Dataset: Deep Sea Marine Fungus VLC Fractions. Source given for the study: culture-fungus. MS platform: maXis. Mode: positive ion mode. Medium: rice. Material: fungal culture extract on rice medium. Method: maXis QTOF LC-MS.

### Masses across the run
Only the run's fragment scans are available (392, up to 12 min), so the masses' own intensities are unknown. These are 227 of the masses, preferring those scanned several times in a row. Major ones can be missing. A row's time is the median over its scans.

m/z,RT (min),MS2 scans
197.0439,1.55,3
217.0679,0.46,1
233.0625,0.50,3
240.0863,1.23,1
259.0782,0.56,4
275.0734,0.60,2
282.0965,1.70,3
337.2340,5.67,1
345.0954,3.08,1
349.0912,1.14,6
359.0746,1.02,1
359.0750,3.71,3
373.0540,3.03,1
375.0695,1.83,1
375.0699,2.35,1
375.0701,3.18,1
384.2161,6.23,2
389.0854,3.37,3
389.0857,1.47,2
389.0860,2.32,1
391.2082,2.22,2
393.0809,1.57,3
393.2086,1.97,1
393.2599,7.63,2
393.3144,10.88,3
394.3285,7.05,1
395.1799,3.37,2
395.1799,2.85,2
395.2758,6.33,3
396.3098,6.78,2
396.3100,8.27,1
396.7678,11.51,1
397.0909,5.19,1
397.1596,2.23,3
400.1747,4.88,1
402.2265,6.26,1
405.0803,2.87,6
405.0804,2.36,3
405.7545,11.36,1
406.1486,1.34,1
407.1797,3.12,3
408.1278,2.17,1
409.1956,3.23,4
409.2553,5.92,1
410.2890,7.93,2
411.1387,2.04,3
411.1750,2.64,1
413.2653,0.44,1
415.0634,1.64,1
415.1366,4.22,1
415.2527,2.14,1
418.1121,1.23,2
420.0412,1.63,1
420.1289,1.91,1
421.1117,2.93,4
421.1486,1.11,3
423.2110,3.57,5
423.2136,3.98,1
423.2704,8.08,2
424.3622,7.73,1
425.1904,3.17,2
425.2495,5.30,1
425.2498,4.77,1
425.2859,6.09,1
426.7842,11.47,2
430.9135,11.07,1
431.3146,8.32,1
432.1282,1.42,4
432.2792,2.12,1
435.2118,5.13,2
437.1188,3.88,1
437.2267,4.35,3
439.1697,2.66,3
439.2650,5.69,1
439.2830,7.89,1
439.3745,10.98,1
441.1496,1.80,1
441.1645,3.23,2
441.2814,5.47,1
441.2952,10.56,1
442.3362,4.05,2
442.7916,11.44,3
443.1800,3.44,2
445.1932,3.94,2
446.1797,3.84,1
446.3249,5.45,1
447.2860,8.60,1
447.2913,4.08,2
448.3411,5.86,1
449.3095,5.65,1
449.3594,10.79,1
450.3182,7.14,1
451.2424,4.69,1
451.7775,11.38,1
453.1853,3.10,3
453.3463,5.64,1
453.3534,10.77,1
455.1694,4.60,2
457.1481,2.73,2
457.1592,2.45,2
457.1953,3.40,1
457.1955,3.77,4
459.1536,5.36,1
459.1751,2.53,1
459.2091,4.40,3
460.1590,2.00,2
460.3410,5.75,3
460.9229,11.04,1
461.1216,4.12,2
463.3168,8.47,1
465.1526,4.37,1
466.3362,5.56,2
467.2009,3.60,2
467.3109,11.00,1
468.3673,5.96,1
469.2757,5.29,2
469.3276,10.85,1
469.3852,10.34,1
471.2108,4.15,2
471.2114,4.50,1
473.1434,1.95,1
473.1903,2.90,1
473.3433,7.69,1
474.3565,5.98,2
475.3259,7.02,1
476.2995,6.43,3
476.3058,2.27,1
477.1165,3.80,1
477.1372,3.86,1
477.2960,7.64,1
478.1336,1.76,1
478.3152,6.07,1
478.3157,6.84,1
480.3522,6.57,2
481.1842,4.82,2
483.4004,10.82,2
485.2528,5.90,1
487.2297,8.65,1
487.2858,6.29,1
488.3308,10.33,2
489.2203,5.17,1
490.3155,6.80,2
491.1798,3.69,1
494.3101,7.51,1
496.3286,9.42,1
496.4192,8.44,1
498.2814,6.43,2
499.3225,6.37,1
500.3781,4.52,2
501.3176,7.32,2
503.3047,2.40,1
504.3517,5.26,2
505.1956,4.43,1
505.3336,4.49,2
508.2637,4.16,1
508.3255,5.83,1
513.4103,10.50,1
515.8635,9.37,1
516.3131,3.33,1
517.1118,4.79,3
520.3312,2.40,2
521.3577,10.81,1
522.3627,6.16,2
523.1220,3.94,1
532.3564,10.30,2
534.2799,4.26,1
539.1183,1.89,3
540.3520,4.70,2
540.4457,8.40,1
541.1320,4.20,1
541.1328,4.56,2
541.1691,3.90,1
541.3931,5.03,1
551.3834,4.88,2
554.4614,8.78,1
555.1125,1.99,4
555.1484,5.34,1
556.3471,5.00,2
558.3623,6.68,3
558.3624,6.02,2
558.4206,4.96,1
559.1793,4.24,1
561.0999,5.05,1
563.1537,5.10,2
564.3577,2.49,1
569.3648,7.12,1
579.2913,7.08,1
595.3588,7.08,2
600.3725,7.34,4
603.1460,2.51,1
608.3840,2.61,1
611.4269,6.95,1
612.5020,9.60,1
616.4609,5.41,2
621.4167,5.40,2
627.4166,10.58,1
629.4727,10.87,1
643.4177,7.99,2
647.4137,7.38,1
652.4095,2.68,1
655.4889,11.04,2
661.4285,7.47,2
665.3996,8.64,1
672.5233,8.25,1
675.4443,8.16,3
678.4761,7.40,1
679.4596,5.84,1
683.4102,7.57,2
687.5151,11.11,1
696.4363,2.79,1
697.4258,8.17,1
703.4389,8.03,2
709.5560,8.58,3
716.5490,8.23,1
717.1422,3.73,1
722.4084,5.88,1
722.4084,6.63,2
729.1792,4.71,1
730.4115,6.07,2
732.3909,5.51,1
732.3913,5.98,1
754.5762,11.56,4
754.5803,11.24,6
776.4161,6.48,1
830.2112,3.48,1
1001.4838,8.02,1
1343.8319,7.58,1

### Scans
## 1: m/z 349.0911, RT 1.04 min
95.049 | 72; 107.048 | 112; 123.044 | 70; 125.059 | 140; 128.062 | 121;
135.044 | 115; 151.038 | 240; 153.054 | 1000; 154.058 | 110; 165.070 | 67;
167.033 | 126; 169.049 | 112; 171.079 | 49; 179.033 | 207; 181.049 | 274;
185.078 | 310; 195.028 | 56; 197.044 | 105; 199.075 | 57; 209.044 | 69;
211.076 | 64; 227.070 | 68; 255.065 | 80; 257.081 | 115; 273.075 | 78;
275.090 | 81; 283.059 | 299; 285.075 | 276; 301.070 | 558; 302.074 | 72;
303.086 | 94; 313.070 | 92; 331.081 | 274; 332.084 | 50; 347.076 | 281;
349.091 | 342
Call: Likely formula C17H16O8 ([M+H]+, ion C17H17O8+). (p = 0.93).
Annotated peaks: m/z 95.049 C6H7O+ | m/z 107.048 C7H7O+ | m/z 123.044 C7H7O2+ | m/z 125.059 C7H9O2+ | m/z 128.062 C10H8+• | m/z 135.044 C8H7O2+ | m/z 151.038 C8H7O3+ | m/z 153.054 C8H9O3+ | m/z 165.070 C13H9+ | m/z 167.033 C8H7O4+ | m/z 169.049 C8H9O4+ | m/z 171.079 C12H11O+ | m/z 195.028 C9H7O5+ | m/z 197.044 C9H9O5+ | m/z 199.075 C13H11O2+ | m/z 209.044 C10H9O5+ | m/z 227.070 C14H11O3+ | m/z 255.065 C15H11O4+ loss of C2H6O4 | m/z 273.075 C15H13O5+ loss of C2H4O3 | m/z 275.090 C15H15O5+ loss of C2H2O3 | m/z 283.059 C16H11O5+ | m/z 285.075 C16H13O5+ loss of CH2O2 + H2O | m/z 301.070 C16H13O6+ loss of CH4O2 | m/z 303.086 C16H15O6+ loss of CH2O2 | m/z 313.070 C17H13O6+ loss of 2 H2O | m/z 331.081 C17H15O7+ loss of H2O | m/z 349.091 C17H17O8+ precursor

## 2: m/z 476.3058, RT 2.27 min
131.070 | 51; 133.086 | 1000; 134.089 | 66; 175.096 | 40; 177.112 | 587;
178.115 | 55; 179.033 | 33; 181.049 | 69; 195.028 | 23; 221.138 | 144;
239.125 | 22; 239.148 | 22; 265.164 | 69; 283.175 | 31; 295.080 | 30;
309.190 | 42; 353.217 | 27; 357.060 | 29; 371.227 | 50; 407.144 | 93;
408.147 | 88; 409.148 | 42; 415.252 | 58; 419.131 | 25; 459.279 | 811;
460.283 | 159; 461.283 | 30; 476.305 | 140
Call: Likely decaethylene glycol, OCCOCCOCCOCCOCCOCCOCCOCCOCCOCCO (C20H42O11, [M+NH4]+). (p = 0.84).
Annotated peaks: m/z 131.070 C6H11O3+ | m/z 133.086 C6H13O3+ from *CCOCCOCCO | m/z 177.112 C8H17O4+ from *CCOCCOCCOCCO | m/z 221.138 C10H21O5+ from *CCOCCOCCOCCOCCO | m/z 371.227 C16H35O9+ from *OCCOCCOCCOCCOCCOCCOCCOCCO | m/z 415.252 C18H39O10+ from *OCCOCCOCCOCCOCCOCCOCCOCCOCCO | m/z 459.279 C20H43O11+ loss of NH3 | m/z 476.305 C20H46NO11+ precursor
Candidates for C20H42O11 [M+NH4]+, with the chance of each: decaethylene glycol, OCCOCCOCCOCCOCCOCCOCCOCCOCCOCCO, p=0.84 | none of these, p=0.16

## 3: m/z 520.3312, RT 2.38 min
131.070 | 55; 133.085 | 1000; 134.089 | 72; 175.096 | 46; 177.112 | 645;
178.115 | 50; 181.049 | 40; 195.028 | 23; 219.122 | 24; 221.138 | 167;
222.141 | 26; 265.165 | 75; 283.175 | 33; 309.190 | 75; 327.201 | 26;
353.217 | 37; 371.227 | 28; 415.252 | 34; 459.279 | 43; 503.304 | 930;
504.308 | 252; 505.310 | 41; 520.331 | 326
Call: Likely undecaethylene glycol, OCCOCCOCCOCCOCCOCCOCCOCCOCCOCCOCCO (C22H46O12, [M+NH4]+). (p = 0.83).
Annotated peaks: m/z 131.070 C6H11O3+ | m/z 133.085 C6H13O3+ from *CCOCCOCCO | m/z 175.096 C8H15O4+ | m/z 177.112 C8H17O4+ from *CCOCCOCCOCCO | m/z 221.138 C10H21O5+ from *CCOCCOCCOCCOCCO | m/z 459.279 C20H43O11+ from *OCCOCCOCCOCCOCCOCCOCCOCCOCCOCCO | m/z 503.304 C22H47O12+ loss of NH3 | m/z 520.331 C22H50NO12+ precursor
Candidates for C22H46O12 [M+NH4]+, with the chance of each: undecaethylene glycol, OCCOCCOCCOCCOCCOCCOCCOCCOCCOCCOCCO, p=0.83 | none of these, p=0.17

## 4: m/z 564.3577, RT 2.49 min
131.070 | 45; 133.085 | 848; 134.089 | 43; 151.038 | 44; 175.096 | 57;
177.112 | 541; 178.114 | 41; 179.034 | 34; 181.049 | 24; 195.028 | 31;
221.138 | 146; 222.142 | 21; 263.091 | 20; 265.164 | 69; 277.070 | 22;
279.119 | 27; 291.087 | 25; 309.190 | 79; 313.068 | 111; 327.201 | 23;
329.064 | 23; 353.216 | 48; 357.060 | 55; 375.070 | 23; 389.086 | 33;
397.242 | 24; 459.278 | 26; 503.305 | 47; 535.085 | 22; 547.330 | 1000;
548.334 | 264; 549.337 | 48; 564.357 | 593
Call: Likely dodecaethylene glycol, OCCOCCOCCOCCOCCOCCOCCOCCOCCOCCOCCOCCO (C24H50O13, [M+NH4]+). (p = 0.79).
Annotated peaks: m/z 131.070 C6H11O3+ | m/z 133.085 C6H13O3+ from *CCOCCOCCO | m/z 151.038 C8H7O3+ | m/z 175.096 C8H15O4+ | m/z 177.112 C8H17O4+ from *CCOCCOCCOCCO | m/z 221.138 C10H21O5+ from *CCOCCOCCOCCOCCO | m/z 265.164 C12H25O6+ from *CCOCCOCCOCCOCCOCCO | m/z 309.190 C14H29O7+ from *CCOCCOCCOCCOCCOCCOCCO | m/z 503.305 C22H47O12+ from *OCCOCCOCCOCCOCCOCCOCCOCCOCCOCCOCCO | m/z 547.330 C24H51O13+ loss of NH3 | m/z 564.357 C24H54NO13+ precursor
Candidates for C24H50O13 [M+NH4]+, with the chance of each: dodecaethylene glycol, OCCOCCOCCOCCOCCOCCOCCOCCOCCOCCOCCOCCO, p=0.79 | none of these, p=0.21

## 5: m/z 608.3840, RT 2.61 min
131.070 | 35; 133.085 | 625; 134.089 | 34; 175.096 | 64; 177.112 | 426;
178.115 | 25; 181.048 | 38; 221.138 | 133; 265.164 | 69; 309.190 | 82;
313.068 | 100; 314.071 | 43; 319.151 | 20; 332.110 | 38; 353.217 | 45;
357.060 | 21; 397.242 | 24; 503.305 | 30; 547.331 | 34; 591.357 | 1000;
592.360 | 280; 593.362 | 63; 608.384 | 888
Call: Likely HO-PEG13-OH, OCCOCCOCCOCCOCCOCCOCCOCCOCCOCCOCCOCCOCCO (C26H54O14, [M+NH4]+). (p = 0.83).
Annotated peaks: m/z 133.085 C6H13O3+ from *CCOCCOCCO | m/z 175.096 C8H15O4+ | m/z 177.112 C8H17O4+ from *CCOCCOCCOCCO | m/z 221.138 C10H21O5+ from *CCOCCOCCOCCOCCO | m/z 265.164 C12H25O6+ from *CCOCCOCCOCCOCCOCCO | m/z 309.190 C14H29O7+ from *CCOCCOCCOCCOCCOCCOCCO | m/z 591.357 C26H55O14+ loss of NH3 | m/z 608.384 C26H58NO14+ precursor
Candidates for C26H54O14 [M+NH4]+, with the chance of each: HO-PEG13-OH, OCCOCCOCCOCCOCCOCCOCCOCCOCCOCCOCCOCCOCCO, p=0.83 | none of these, p=0.17

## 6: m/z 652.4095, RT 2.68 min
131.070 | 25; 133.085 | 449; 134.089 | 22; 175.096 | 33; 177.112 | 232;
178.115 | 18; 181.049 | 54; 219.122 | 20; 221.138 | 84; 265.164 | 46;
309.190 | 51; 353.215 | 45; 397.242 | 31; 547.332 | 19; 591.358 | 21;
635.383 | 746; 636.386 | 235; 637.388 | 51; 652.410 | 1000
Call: Likely HO-PEG14-OH, OCCOCCOCCOCCOCCOCCOCCOCCOCCOCCOCCOCCOCCOCCO (C28H58O15, [M+NH4]+). (p = 0.81).
Annotated peaks: m/z 133.085 C6H13O3+ from *CCOCCOCCO | m/z 175.096 C8H15O4+ | m/z 177.112 C8H17O4+ from *CCOCCOCCOCCO | m/z 221.138 C10H21O5+ from *CCOCCOCCOCCOCCO | m/z 265.164 C12H25O6+ from *CCOCCOCCOCCOCCOCCO | m/z 309.190 C14H29O7+ from *CCOCCOCCOCCOCCOCCOCCO | m/z 353.215 C16H33O8+ from *CCOCCOCCOCCOCCOCCOCCOCCO | m/z 635.383 C28H59O15+ loss of NH3 | m/z 652.410 C28H62NO15+ precursor
Candidates for C28H58O15 [M+NH4]+, with the chance of each: HO-PEG14-OH, OCCOCCOCCOCCOCCOCCOCCOCCOCCOCCOCCOCCOCCOCCO, p=0.81 | none of these, p=0.19

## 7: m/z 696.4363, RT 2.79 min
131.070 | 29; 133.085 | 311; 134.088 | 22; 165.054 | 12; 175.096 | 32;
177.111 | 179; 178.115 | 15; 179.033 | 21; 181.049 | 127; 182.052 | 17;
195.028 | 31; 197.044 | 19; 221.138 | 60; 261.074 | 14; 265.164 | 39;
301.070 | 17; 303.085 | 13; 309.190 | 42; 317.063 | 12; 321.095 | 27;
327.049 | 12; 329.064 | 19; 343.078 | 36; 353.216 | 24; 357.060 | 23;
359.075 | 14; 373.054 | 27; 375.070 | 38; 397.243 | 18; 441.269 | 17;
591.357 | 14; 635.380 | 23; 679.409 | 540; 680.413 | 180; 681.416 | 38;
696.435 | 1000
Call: [M+NH4]+ of C30H62O16; best candidate, uncertain: HO-PEG15-OH, OCCOCCOCCOCCOCCOCCOCCOCCOCCOCCOCCOCCOCCOCCOCCO. (p = 0.59). Likely class: Organooxygen compounds.
Annotated peaks: m/z 131.070 C6H11O3+ | m/z 133.085 C6H13O3+ | m/z 175.096 C8H15O4+ | m/z 177.111 C8H17O4+ | m/z 195.028 C9H7O5+ | m/z 221.138 C10H21O5+ | m/z 265.164 C12H25O6+ | m/z 309.190 C14H29O7+ | m/z 321.095 C16H17O7+ | m/z 353.216 C16H33O8+ | m/z 679.409 C30H63O16+ loss of NH3 | m/z 696.435 C30H66NO16+ precursor
Candidates for C30H62O16 [M+NH4]+, with the chance of each: HO-PEG15-OH, OCCOCCOCCOCCOCCOCCOCCOCCOCCOCCOCCOCCOCCOCCOCCO, p=0.59 | CCOC(O)COCCOCCOCCOCCOCCOCCOCCOCCOCCOCCOCCOCCOCCO, p=0.03 | none of these, p=0.38

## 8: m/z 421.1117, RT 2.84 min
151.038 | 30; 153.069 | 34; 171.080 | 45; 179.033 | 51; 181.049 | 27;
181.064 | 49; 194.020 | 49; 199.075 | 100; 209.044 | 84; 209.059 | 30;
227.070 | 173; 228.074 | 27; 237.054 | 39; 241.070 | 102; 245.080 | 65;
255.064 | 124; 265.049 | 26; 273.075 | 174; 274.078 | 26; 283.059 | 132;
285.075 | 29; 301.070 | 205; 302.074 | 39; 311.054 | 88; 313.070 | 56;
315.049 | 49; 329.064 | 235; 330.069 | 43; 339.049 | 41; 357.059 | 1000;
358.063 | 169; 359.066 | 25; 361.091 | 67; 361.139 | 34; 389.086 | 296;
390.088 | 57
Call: Likely formula C20H20O10 ([M+H]+, ion C20H21O10+). (p = 0.98).
Annotated peaks: m/z 171.080 C12H11O+ | m/z 199.075 C13H11O2+ | m/z 209.044 C10H9O5+ | m/z 227.070 C14H11O3+ | m/z 241.070 C11H13O6+ | m/z 245.080 C14H13O4+ | m/z 255.064 C15H11O4+ | m/z 273.075 C15H13O5+ | m/z 283.059 C16H11O5+ | m/z 301.070 C16H13O6+ | m/z 311.054 C17H11O6+ | m/z 313.070 C17H13O6+ | m/z 315.049 C16H11O7+ | m/z 329.064 C17H13O7+ loss of C3H8O3 | m/z 339.049 C18H11O7+ | m/z 357.059 C18H13O8+ | m/z 361.091 C18H17O8+ loss of C2H4O2 | m/z 389.086 C19H17O9+ loss of CH4O

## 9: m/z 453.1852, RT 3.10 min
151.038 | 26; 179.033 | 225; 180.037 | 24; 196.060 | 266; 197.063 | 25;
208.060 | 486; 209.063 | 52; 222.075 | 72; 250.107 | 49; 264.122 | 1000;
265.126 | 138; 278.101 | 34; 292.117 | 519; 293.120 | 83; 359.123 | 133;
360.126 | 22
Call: Likely formula C21H28N2O9 ([M+H]+, ion C21H29N2O9+). (p = 0.83). Likely class: Carboxylic acids and derivatives.
Annotated peaks: m/z 196.060 C9H10NO4+ | m/z 208.060 C10H10NO4+ | m/z 222.075 C11H12NO4+ | m/z 250.107 C13H16NO4+ | m/z 264.122 C14H18NO4+ | m/z 292.117 C15H18NO5+ | m/z 359.123 C18H19N2O6+

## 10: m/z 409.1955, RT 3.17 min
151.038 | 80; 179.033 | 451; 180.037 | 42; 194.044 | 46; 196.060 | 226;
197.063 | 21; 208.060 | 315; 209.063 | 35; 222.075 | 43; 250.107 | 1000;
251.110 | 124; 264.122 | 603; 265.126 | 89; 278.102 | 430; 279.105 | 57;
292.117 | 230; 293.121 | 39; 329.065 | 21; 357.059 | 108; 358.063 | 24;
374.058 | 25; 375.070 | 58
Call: Likely formula C20H28N2O7 ([M+H]+, ion C20H29N2O7+). (p = 0.96). Likely class: Carboxylic acids and derivatives.
Annotated peaks: m/z 151.038 C8H7O3+ | m/z 194.044 C9H8NO4+ | m/z 196.060 C9H10NO4+ | m/z 208.060 C10H10NO4+ | m/z 222.075 C11H12NO4+ | m/z 250.107 C13H16NO4+ | m/z 264.122 C14H18NO4+ | m/z 278.102 C14H16NO5+ | m/z 292.117 C15H18NO5+
Candidates for C20H28N2O7 [M+H]+, with the chance of each: Cc1c(O)c(O)c(O)c2c1C(=O)N(C(CC(C)C)C(=O)NC(C(=O)O)C(C)C)C2 (in silico), p=0.16 | Cc1c(O)c(O)c(O)c2c1CN(C(CC(C)C)C(=O)NC(C(=O)O)C(C)C)C2=O (in silico), p=0.04 | none of these, p=0.80

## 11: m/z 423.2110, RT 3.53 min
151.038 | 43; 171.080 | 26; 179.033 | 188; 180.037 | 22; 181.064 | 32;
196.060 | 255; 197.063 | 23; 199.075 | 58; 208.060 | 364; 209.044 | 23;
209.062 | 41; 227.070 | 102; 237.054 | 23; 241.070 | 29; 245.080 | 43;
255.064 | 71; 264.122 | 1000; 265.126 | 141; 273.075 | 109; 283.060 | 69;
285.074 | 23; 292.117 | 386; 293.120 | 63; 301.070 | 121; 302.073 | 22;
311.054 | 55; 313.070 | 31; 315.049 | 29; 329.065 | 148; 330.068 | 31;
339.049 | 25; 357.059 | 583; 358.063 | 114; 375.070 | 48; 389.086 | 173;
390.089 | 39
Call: Likely formula C21H30N2O7 ([M+H]+, ion C21H31N2O7+). (p = 0.99).
Annotated peaks: m/z 151.038 C8H7O3+ | m/z 196.060 C9H10NO4+ | m/z 199.075 C13H11O2+ | m/z 208.060 C10H10NO4+ | m/z 227.070 C14H11O3+ | m/z 245.080 C14H13O4+ | m/z 264.122 C14H18NO4+ | m/z 292.117 C15H18NO5+

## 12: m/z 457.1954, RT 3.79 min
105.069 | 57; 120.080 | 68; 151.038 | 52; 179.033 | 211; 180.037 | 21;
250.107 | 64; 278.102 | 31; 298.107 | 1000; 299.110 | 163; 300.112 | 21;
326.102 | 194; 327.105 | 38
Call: Likely formula C24H28N2O7 ([M+H]+, ion C24H29N2O7+). (p = 0.89).
Annotated peaks: m/z 105.069 C8H9+ | m/z 120.080 C8H10N+ | m/z 151.038 C8H7O3+ | m/z 250.107 C13H16NO4+ | m/z 298.107 C17H16NO4+ | m/z 326.102 C18H16NO5+
Candidates for C24H28N2O7 [M+H]+, with the chance of each: Cc1c(O)c(O)c(O)c2c1C(=O)N(C(Cc1ccccc1)C(=O)NC(CC(C)C)C(=O)O)C2 (in silico), p=0.11 | none of these, p=0.89

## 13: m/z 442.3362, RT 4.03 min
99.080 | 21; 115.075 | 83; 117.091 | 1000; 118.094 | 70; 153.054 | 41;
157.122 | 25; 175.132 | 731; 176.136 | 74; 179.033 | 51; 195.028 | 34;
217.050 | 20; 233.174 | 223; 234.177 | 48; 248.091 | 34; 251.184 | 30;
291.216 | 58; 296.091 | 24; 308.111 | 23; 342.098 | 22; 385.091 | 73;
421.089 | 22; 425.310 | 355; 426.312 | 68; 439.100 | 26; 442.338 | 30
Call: Likely PPG (7), CC(O)COC(C)COC(C)COC(C)COC(C)COC(C)COC(C)CO (C21H44O8, [M+NH4]+). (p = 0.73).
Annotated peaks: m/z 115.075 C6H11O2+ | m/z 117.091 C6H13O2+ | m/z 153.054 C8H9O3+ | m/z 175.132 C9H19O3+ | m/z 233.174 C12H25O4+ | m/z 425.310 C21H45O8+ loss of NH3 | m/z 442.338 C21H48NO8+ precursor
Candidates for C21H44O8 [M+NH4]+, with the chance of each: PPG (7), CC(O)COC(C)COC(C)COC(C)COC(C)COC(C)COC(C)CO, p=0.73 | CC(O)COCC(C)OCC(C)OCC(C)OCC(C)OCC(C)OCC(C)O, p=0.04 | none of these, p=0.23

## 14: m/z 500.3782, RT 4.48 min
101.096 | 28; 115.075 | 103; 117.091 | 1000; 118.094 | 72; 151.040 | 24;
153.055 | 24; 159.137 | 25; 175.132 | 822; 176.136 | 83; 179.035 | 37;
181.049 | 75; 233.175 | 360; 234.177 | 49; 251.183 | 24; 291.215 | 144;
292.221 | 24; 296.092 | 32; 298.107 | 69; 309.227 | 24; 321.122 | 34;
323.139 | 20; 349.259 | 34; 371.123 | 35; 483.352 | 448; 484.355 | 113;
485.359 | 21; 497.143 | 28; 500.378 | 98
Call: Likely PPG (8), CC(O)COC(C)COC(C)COC(C)COC(C)COC(C)COC(C)COC(C)CO or a close isomer (C24H50O9, [M+NH4]+). (p = 0.90). Likely class: Organooxygen compounds.
Annotated peaks: m/z 115.075 C6H11O2+ | m/z 117.091 C6H13O2+ | m/z 175.132 C9H19O3+ | m/z 233.175 C12H25O4+ | m/z 483.352 C24H51O9+ loss of NH3 | m/z 500.378 C24H54NO9+ precursor
Candidates for C24H50O9 [M+NH4]+, with the chance of each: PPG (8), CC(O)COC(C)COC(C)COC(C)COC(C)COC(C)COC(C)COC(C)CO, p=0.44 | CC(O)COC(C)COC(C)COC(C)COCC(C)OCC(C)OCC(C)OCC(C)O, p=0.08 | OCCCOCCCOCCCOCCCOCCCOCCCOCCCOCCCO, p=0.04 | none of these, p=0.44

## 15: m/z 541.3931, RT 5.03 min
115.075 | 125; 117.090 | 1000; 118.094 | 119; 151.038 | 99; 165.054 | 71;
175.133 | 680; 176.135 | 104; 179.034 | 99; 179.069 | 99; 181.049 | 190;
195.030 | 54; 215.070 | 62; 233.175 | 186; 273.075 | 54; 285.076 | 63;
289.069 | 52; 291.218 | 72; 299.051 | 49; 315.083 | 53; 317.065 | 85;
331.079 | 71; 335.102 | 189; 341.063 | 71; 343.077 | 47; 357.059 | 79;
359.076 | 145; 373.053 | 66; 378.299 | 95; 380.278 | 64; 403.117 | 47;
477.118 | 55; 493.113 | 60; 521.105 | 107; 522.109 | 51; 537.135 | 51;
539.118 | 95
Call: Likely PPG (9), CC(O)COC(C)COC(C)COC(C)COC(C)COC(C)COC(C)COC(C)COC(C)CO (C27H56O10, [M+H]+). (p = 0.85).
Annotated peaks: m/z 115.075 C6H11O2+ | m/z 117.090 C6H13O2+ | m/z 151.038 C8H7O3+ | m/z 165.054 C9H9O3+ | m/z 175.133 C9H19O3+ | m/z 179.069 C10H11O3+ | m/z 233.175 C12H25O4+
Candidates for C27H56O10 [M+H]+, with the chance of each: PPG (9), CC(O)COC(C)COC(C)COC(C)COC(C)COC(C)COC(C)COC(C)COC(C)CO, p=0.85 | none of these, p=0.15

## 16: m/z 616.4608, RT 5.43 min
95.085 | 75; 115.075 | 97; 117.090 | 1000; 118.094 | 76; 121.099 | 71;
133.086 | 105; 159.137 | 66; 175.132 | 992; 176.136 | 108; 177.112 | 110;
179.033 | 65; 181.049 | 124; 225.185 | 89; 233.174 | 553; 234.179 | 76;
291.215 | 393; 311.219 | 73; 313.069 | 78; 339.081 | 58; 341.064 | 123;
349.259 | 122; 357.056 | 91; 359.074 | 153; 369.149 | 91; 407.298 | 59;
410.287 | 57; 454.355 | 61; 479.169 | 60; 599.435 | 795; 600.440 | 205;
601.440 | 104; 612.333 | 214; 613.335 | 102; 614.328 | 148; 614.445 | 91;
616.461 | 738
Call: Likely PPG (10), CC(O)COC(C)COC(C)COC(C)COC(C)COC(C)COC(C)COC(C)COC(C)COC(C)CO (C30H62O11, [M+NH4]+). (p = 0.80).
Annotated peaks: m/z 95.085 C7H11+ | m/z 115.075 C6H11O2+ | m/z 117.090 C6H13O2+ | m/z 133.086 C6H13O3+ | m/z 159.137 C9H19O2+ | m/z 175.132 C9H19O3+ | m/z 177.112 C8H17O4+ | m/z 225.185 C14H25O2+ | m/z 233.174 C12H25O4+ | m/z 291.215 C15H31O5+ | m/z 599.435 C30H63O11+ loss of NH3 | m/z 616.461 C30H66NO11+ precursor
Candidates for C30H62O11 [M+NH4]+, with the chance of each: PPG (10), CC(O)COC(C)COC(C)COC(C)COC(C)COC(C)COC(C)COC(C)COC(C)COC(C)CO, p=0.80 | none of these, p=0.20

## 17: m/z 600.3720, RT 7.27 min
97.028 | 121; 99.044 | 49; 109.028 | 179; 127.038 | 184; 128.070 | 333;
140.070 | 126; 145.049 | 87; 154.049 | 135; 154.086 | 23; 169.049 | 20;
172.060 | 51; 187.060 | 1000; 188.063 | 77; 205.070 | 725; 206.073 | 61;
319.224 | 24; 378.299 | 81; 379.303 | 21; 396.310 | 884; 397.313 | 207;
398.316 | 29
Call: Likely formula C31H53NO10 ([M+H]+, ion C31H54NO10+). (p = 0.99). Likely class: Fatty Acyls.
Annotated peaks: m/z 97.028 C5H5O2+ | m/z 99.044 C5H7O2+ | m/z 109.028 C6H5O2+ | m/z 127.038 C6H7O3+ | m/z 128.070 C6H10NO2+ | m/z 140.070 C7H10NO2+ | m/z 145.049 C6H9O4+ | m/z 154.049 C7H8NO3+ | m/z 172.060 C7H10NO4+ | m/z 187.060 C8H11O5+ | m/z 205.070 C8H13O6+ | m/z 378.299 C23H40NO3+ | m/z 396.310 C23H42NO4+
Candidates for C31H53NO10 [M+H]+, with the chance of each: epicoccamide C, CC(=O)OCC1OC(OCCCCCCCCCCCCCCC(C)C(O)=C2C(=O)C(C)N(C)C2=O)C(O)C(O)C1O, p=0.14 | Epicoccamide B, CC(=O)OC1C(O)C(CO)OC(OCCCCCCCCCCCCCCC(C)C(O)=C2C(=O)C(C)N(C)C2=O)C1O, p=0.09 | none of these, p=0.77

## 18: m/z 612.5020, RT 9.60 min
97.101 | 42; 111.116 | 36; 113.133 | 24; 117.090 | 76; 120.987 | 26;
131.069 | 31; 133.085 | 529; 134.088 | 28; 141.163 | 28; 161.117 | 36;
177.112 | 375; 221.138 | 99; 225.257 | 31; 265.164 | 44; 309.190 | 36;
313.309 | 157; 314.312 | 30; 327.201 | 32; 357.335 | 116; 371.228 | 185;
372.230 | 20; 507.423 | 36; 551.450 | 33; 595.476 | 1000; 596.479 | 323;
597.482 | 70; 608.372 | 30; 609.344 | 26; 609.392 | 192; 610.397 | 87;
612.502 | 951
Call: [M+NH4]+ of C32H66O9; a weak lead is CCCCCCCCCCCCCCCCOCCOCCOCCOCCOCCOCCOCCOCCO or something close to it. (p = 0.54).
Annotated peaks: m/z 97.101 C7H13+ | m/z 117.090 C6H13O2+ | m/z 265.164 C12H25O6+ | m/z 313.309 C20H41O2+ | m/z 595.476 C32H67O9+ loss of NH3 | m/z 612.502 C32H70NO9+ precursor

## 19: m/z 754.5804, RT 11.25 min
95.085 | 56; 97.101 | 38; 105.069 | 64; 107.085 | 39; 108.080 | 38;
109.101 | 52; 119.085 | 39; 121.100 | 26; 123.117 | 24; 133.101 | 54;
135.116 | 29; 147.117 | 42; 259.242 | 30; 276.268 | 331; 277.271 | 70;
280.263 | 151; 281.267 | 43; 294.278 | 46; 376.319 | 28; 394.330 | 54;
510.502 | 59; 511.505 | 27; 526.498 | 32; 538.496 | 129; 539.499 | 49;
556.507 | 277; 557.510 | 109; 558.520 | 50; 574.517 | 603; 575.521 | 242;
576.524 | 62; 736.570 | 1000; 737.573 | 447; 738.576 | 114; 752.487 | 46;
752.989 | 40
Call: Likely formula C43H79NO9 ([M+H]+, ion C43H80NO9+). (p = 1.00).
Annotated peaks: m/z 95.085 C7H11+ | m/z 105.069 C8H9+ | m/z 109.101 C8H13+ | m/z 133.101 C10H13+ | m/z 147.117 C11H15+ | m/z 276.268 C19H34N+ | m/z 280.263 C18H34NO+ | m/z 294.278 C19H36NO+ | m/z 394.330 C24H44NO3+ | m/z 510.502 C36H64N+ | m/z 556.507 C37H66NO2+ | m/z 574.517 C37H68NO3+ | m/z 736.570 C43H78NO8+ loss of H2O

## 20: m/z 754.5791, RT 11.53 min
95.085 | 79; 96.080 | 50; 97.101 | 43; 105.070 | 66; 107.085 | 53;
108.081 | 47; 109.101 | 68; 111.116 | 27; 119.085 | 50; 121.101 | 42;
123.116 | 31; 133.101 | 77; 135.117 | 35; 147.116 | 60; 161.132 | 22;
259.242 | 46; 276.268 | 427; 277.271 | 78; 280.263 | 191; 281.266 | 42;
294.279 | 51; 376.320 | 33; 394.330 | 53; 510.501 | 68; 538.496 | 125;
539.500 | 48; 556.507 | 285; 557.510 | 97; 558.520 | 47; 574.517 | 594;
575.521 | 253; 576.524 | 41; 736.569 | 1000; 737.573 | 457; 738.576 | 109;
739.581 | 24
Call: Likely formula C43H79NO9 ([M+H]+, ion C43H80NO9+). (p = 1.00).
Annotated peaks: m/z 95.085 C7H11+ | m/z 96.080 C6H10N+ | m/z 97.101 C7H13+ | m/z 105.070 C8H9+ | m/z 107.085 C8H11+ | m/z 108.081 C7H10N+ | m/z 109.101 C8H13+ | m/z 119.085 C9H11+ | m/z 121.101 C9H13+ | m/z 133.101 C10H13+ | m/z 147.116 C11H15+ | m/z 259.242 C19H31+ | m/z 276.268 C19H34N+ | m/z 280.263 C18H34NO+ | m/z 294.279 C19H36NO+ | m/z 394.330 C24H44NO3+ | m/z 510.501 C36H64N+ | m/z 556.507 C37H66NO2+ | m/z 574.517 C37H68NO3+ | m/z 736.569 C43H78NO8+ loss of H2O

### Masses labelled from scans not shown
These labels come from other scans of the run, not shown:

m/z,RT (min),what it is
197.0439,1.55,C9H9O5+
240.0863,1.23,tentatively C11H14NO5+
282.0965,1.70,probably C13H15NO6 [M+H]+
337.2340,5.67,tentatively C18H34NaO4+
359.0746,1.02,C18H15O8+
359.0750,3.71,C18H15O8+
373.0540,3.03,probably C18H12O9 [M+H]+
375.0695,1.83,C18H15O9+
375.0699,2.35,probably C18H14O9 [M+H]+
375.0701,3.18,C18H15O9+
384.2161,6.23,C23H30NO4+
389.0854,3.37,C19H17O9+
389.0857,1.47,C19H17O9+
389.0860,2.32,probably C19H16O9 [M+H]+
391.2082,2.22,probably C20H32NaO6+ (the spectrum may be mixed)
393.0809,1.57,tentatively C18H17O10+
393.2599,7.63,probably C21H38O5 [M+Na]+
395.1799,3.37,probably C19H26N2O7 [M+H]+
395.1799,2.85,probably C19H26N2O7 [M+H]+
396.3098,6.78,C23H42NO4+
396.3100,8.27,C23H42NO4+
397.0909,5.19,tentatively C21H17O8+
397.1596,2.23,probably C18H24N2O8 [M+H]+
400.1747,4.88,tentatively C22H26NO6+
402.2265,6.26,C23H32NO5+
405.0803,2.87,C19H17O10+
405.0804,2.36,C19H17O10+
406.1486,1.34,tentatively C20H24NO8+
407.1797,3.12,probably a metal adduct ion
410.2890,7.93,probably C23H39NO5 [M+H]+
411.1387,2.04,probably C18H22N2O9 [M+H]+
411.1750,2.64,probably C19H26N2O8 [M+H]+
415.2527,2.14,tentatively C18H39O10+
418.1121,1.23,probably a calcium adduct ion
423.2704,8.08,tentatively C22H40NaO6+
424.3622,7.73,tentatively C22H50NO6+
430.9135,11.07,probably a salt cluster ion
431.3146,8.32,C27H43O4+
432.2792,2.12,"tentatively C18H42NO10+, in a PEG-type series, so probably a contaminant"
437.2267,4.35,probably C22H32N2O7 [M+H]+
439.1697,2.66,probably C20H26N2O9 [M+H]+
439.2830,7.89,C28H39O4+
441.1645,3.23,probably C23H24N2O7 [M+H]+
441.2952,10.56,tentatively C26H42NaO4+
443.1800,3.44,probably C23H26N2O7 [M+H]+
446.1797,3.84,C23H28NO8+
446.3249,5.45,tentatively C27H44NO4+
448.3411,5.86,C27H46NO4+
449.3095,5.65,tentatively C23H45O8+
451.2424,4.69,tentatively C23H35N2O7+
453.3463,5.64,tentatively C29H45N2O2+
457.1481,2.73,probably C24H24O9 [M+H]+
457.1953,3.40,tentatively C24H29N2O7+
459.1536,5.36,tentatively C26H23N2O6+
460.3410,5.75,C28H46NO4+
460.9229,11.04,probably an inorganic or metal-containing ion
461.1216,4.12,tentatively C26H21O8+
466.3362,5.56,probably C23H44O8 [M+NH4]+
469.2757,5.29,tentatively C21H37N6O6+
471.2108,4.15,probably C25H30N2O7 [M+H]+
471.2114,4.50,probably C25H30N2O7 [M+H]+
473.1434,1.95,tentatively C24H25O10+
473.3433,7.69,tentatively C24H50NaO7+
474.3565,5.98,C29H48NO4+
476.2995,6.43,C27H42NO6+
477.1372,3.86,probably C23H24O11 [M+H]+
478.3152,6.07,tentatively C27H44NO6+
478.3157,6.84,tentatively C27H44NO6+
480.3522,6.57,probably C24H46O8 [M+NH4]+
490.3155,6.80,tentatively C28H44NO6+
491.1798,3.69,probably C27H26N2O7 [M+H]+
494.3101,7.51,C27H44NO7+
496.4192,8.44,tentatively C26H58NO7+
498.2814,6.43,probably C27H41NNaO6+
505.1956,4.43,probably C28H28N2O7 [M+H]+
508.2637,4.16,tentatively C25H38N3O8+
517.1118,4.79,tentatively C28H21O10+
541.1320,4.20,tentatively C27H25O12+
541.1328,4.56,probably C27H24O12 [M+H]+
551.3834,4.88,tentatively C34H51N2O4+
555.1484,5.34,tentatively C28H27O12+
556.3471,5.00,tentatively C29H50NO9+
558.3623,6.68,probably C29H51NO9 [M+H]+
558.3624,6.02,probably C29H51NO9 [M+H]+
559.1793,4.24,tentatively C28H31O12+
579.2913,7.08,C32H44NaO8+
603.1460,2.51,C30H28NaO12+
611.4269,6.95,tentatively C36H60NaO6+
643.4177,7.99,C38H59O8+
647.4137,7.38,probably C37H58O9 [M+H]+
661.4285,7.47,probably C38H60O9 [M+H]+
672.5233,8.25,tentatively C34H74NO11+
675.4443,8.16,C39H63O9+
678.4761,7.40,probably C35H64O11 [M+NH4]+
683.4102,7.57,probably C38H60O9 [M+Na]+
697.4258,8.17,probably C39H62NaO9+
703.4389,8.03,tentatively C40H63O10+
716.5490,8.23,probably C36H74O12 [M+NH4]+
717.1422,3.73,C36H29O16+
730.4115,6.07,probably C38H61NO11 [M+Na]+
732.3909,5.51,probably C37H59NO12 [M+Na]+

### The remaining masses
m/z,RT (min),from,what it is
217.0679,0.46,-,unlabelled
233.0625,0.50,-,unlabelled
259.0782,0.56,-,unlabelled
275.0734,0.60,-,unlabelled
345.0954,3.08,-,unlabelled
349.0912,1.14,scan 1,probably C17H16O8 [M+H]+
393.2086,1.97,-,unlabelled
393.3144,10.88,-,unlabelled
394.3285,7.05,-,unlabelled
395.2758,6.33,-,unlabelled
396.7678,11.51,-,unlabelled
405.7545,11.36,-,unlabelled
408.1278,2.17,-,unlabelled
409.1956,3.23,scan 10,probably C20H28N2O7 [M+H]+
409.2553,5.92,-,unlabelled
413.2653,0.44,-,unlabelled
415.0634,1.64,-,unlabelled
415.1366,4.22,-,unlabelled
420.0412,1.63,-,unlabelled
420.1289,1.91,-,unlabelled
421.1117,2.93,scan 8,probably C20H20O10 [M+H]+
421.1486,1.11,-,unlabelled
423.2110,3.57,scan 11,probably C21H30N2O7 [M+H]+
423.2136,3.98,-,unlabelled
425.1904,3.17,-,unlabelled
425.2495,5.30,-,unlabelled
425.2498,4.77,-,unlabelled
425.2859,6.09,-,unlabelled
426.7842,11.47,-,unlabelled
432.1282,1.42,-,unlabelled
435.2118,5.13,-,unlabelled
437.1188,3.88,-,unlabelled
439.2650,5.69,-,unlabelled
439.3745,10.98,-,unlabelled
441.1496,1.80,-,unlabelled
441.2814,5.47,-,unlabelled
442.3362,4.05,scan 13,"likely PPG (7), C21H44O8 [M+NH4]+, usually a lab contaminant"
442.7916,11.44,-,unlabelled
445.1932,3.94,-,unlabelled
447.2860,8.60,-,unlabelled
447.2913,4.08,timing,"probably [M+Na]+ of the molecule that gives 442.3362 (likely PPG (7)), usually a lab contaminant"
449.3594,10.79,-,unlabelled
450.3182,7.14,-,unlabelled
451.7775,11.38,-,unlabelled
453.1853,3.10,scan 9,probably C21H28N2O9 [M+H]+
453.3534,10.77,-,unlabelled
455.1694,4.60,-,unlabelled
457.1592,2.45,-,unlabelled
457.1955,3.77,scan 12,probably C24H28N2O7 [M+H]+
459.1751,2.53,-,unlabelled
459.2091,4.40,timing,probably [M+Na]+ of the molecule that gives 437.2267 (C22H32N2O7)
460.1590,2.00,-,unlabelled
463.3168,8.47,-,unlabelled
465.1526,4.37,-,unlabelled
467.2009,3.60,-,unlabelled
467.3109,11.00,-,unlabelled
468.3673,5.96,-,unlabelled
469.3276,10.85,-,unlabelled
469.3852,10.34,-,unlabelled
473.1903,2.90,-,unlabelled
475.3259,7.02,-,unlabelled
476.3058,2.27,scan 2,"likely decaethylene glycol, C20H42O11 [M+NH4]+, usually a lab contaminant"
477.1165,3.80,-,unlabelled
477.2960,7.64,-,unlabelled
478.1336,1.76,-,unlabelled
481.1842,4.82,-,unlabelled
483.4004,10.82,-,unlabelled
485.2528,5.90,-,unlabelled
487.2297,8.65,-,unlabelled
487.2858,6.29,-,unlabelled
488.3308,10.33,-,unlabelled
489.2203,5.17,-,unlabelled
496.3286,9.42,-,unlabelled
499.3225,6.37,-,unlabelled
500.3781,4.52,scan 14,"likely PPG (8) or an isomer, C24H50O9 [M+NH4]+, usually a lab contaminant"
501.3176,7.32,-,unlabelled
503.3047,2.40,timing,"probably [M+H]+ of the molecule that gives 520.3312 (likely undecaethylene glycol), usually a lab contaminant"
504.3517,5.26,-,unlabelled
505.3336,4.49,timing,"probably [M+Na]+ of the molecule that gives 500.3781 (likely PPG (8) or an isomer), usually a lab contaminant"
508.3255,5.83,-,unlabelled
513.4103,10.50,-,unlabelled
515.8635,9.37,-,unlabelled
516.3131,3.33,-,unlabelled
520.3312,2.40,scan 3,"likely undecaethylene glycol, C22H46O12 [M+NH4]+, usually a lab contaminant"
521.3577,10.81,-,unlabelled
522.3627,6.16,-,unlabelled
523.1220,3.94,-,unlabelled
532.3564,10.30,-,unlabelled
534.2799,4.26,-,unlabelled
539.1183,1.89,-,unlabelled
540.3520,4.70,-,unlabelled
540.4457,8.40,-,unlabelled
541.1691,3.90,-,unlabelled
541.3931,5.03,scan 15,"likely PPG (9), C27H56O10 [M+H]+, usually a lab contaminant"
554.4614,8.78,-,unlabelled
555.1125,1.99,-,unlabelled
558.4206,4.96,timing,"probably [M+NH4]+ of the molecule that gives 541.3931 (likely PPG (9)), usually a lab contaminant"
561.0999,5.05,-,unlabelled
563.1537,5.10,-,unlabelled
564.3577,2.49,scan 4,"likely dodecaethylene glycol, C24H50O13 [M+NH4]+, usually a lab contaminant"
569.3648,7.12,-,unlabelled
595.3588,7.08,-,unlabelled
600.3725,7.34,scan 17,probably C31H53NO10 [M+H]+
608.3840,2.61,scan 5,"likely HO-PEG13-OH, C26H54O14 [M+NH4]+, usually a lab contaminant"
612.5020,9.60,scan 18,"tentatively CCCCCCCCCCCCCCCCOCCOCCOCCOCCOCCOCCOCCOCCO or an isomer, C32H66O9 [M+NH4]+, usually a lab contaminant"
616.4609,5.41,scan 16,"likely PPG (10), C30H62O11 [M+NH4]+, usually a lab contaminant"
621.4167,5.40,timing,"probably [M+Na]+ of the molecule that gives 616.4609 (likely PPG (10)), usually a lab contaminant"
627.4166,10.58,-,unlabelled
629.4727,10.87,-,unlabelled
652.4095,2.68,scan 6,"likely HO-PEG14-OH, C28H58O15 [M+NH4]+, usually a lab contaminant"
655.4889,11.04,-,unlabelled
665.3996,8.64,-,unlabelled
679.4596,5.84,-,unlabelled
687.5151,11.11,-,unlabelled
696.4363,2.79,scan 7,"tentatively HO-PEG15-OH, C30H62O16 [M+NH4]+, usually a lab contaminant"
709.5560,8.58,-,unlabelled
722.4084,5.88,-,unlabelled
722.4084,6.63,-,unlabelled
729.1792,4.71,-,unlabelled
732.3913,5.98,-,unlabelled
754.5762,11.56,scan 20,probably C43H79NO9 [M+H]+
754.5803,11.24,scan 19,probably C43H79NO9 [M+H]+
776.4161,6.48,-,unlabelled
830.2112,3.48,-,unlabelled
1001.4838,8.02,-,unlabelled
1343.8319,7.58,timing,probably [2M+Na]+ of the molecule that gives 683.4102 (C38H60O9)

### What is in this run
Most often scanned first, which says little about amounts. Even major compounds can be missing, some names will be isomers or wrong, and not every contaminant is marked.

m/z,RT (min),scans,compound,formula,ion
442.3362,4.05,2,"likely PPG (7), usually a lab contaminant",C21H44O8,[M+NH4]+
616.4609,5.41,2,"likely PPG (10), usually a lab contaminant",C30H62O11,[M+NH4]+
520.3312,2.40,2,"likely undecaethylene glycol, usually a lab contaminant",C22H46O12,[M+NH4]+
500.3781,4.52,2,"likely PPG (8) or an isomer, usually a lab contaminant",C24H50O9,[M+NH4]+
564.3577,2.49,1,"likely dodecaethylene glycol, usually a lab contaminant",C24H50O13,[M+NH4]+
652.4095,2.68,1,"likely HO-PEG14-OH, usually a lab contaminant",C28H58O15,[M+NH4]+
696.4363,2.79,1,"tentatively HO-PEG15-OH, usually a lab contaminant",C30H62O16,[M+NH4]+
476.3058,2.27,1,"likely decaethylene glycol, usually a lab contaminant",C20H42O11,[M+NH4]+
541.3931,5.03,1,"likely PPG (9), usually a lab contaminant",C27H56O10,[M+H]+
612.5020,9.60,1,"tentatively CCCCCCCCCCCCCCCCOCCOCCOCCOCCOCCOCCOCCOCCO or an isomer, usually a lab contaminant",C32H66O9,[M+NH4]+
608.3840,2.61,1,"likely HO-PEG13-OH, usually a lab contaminant",C26H54O14,[M+NH4]+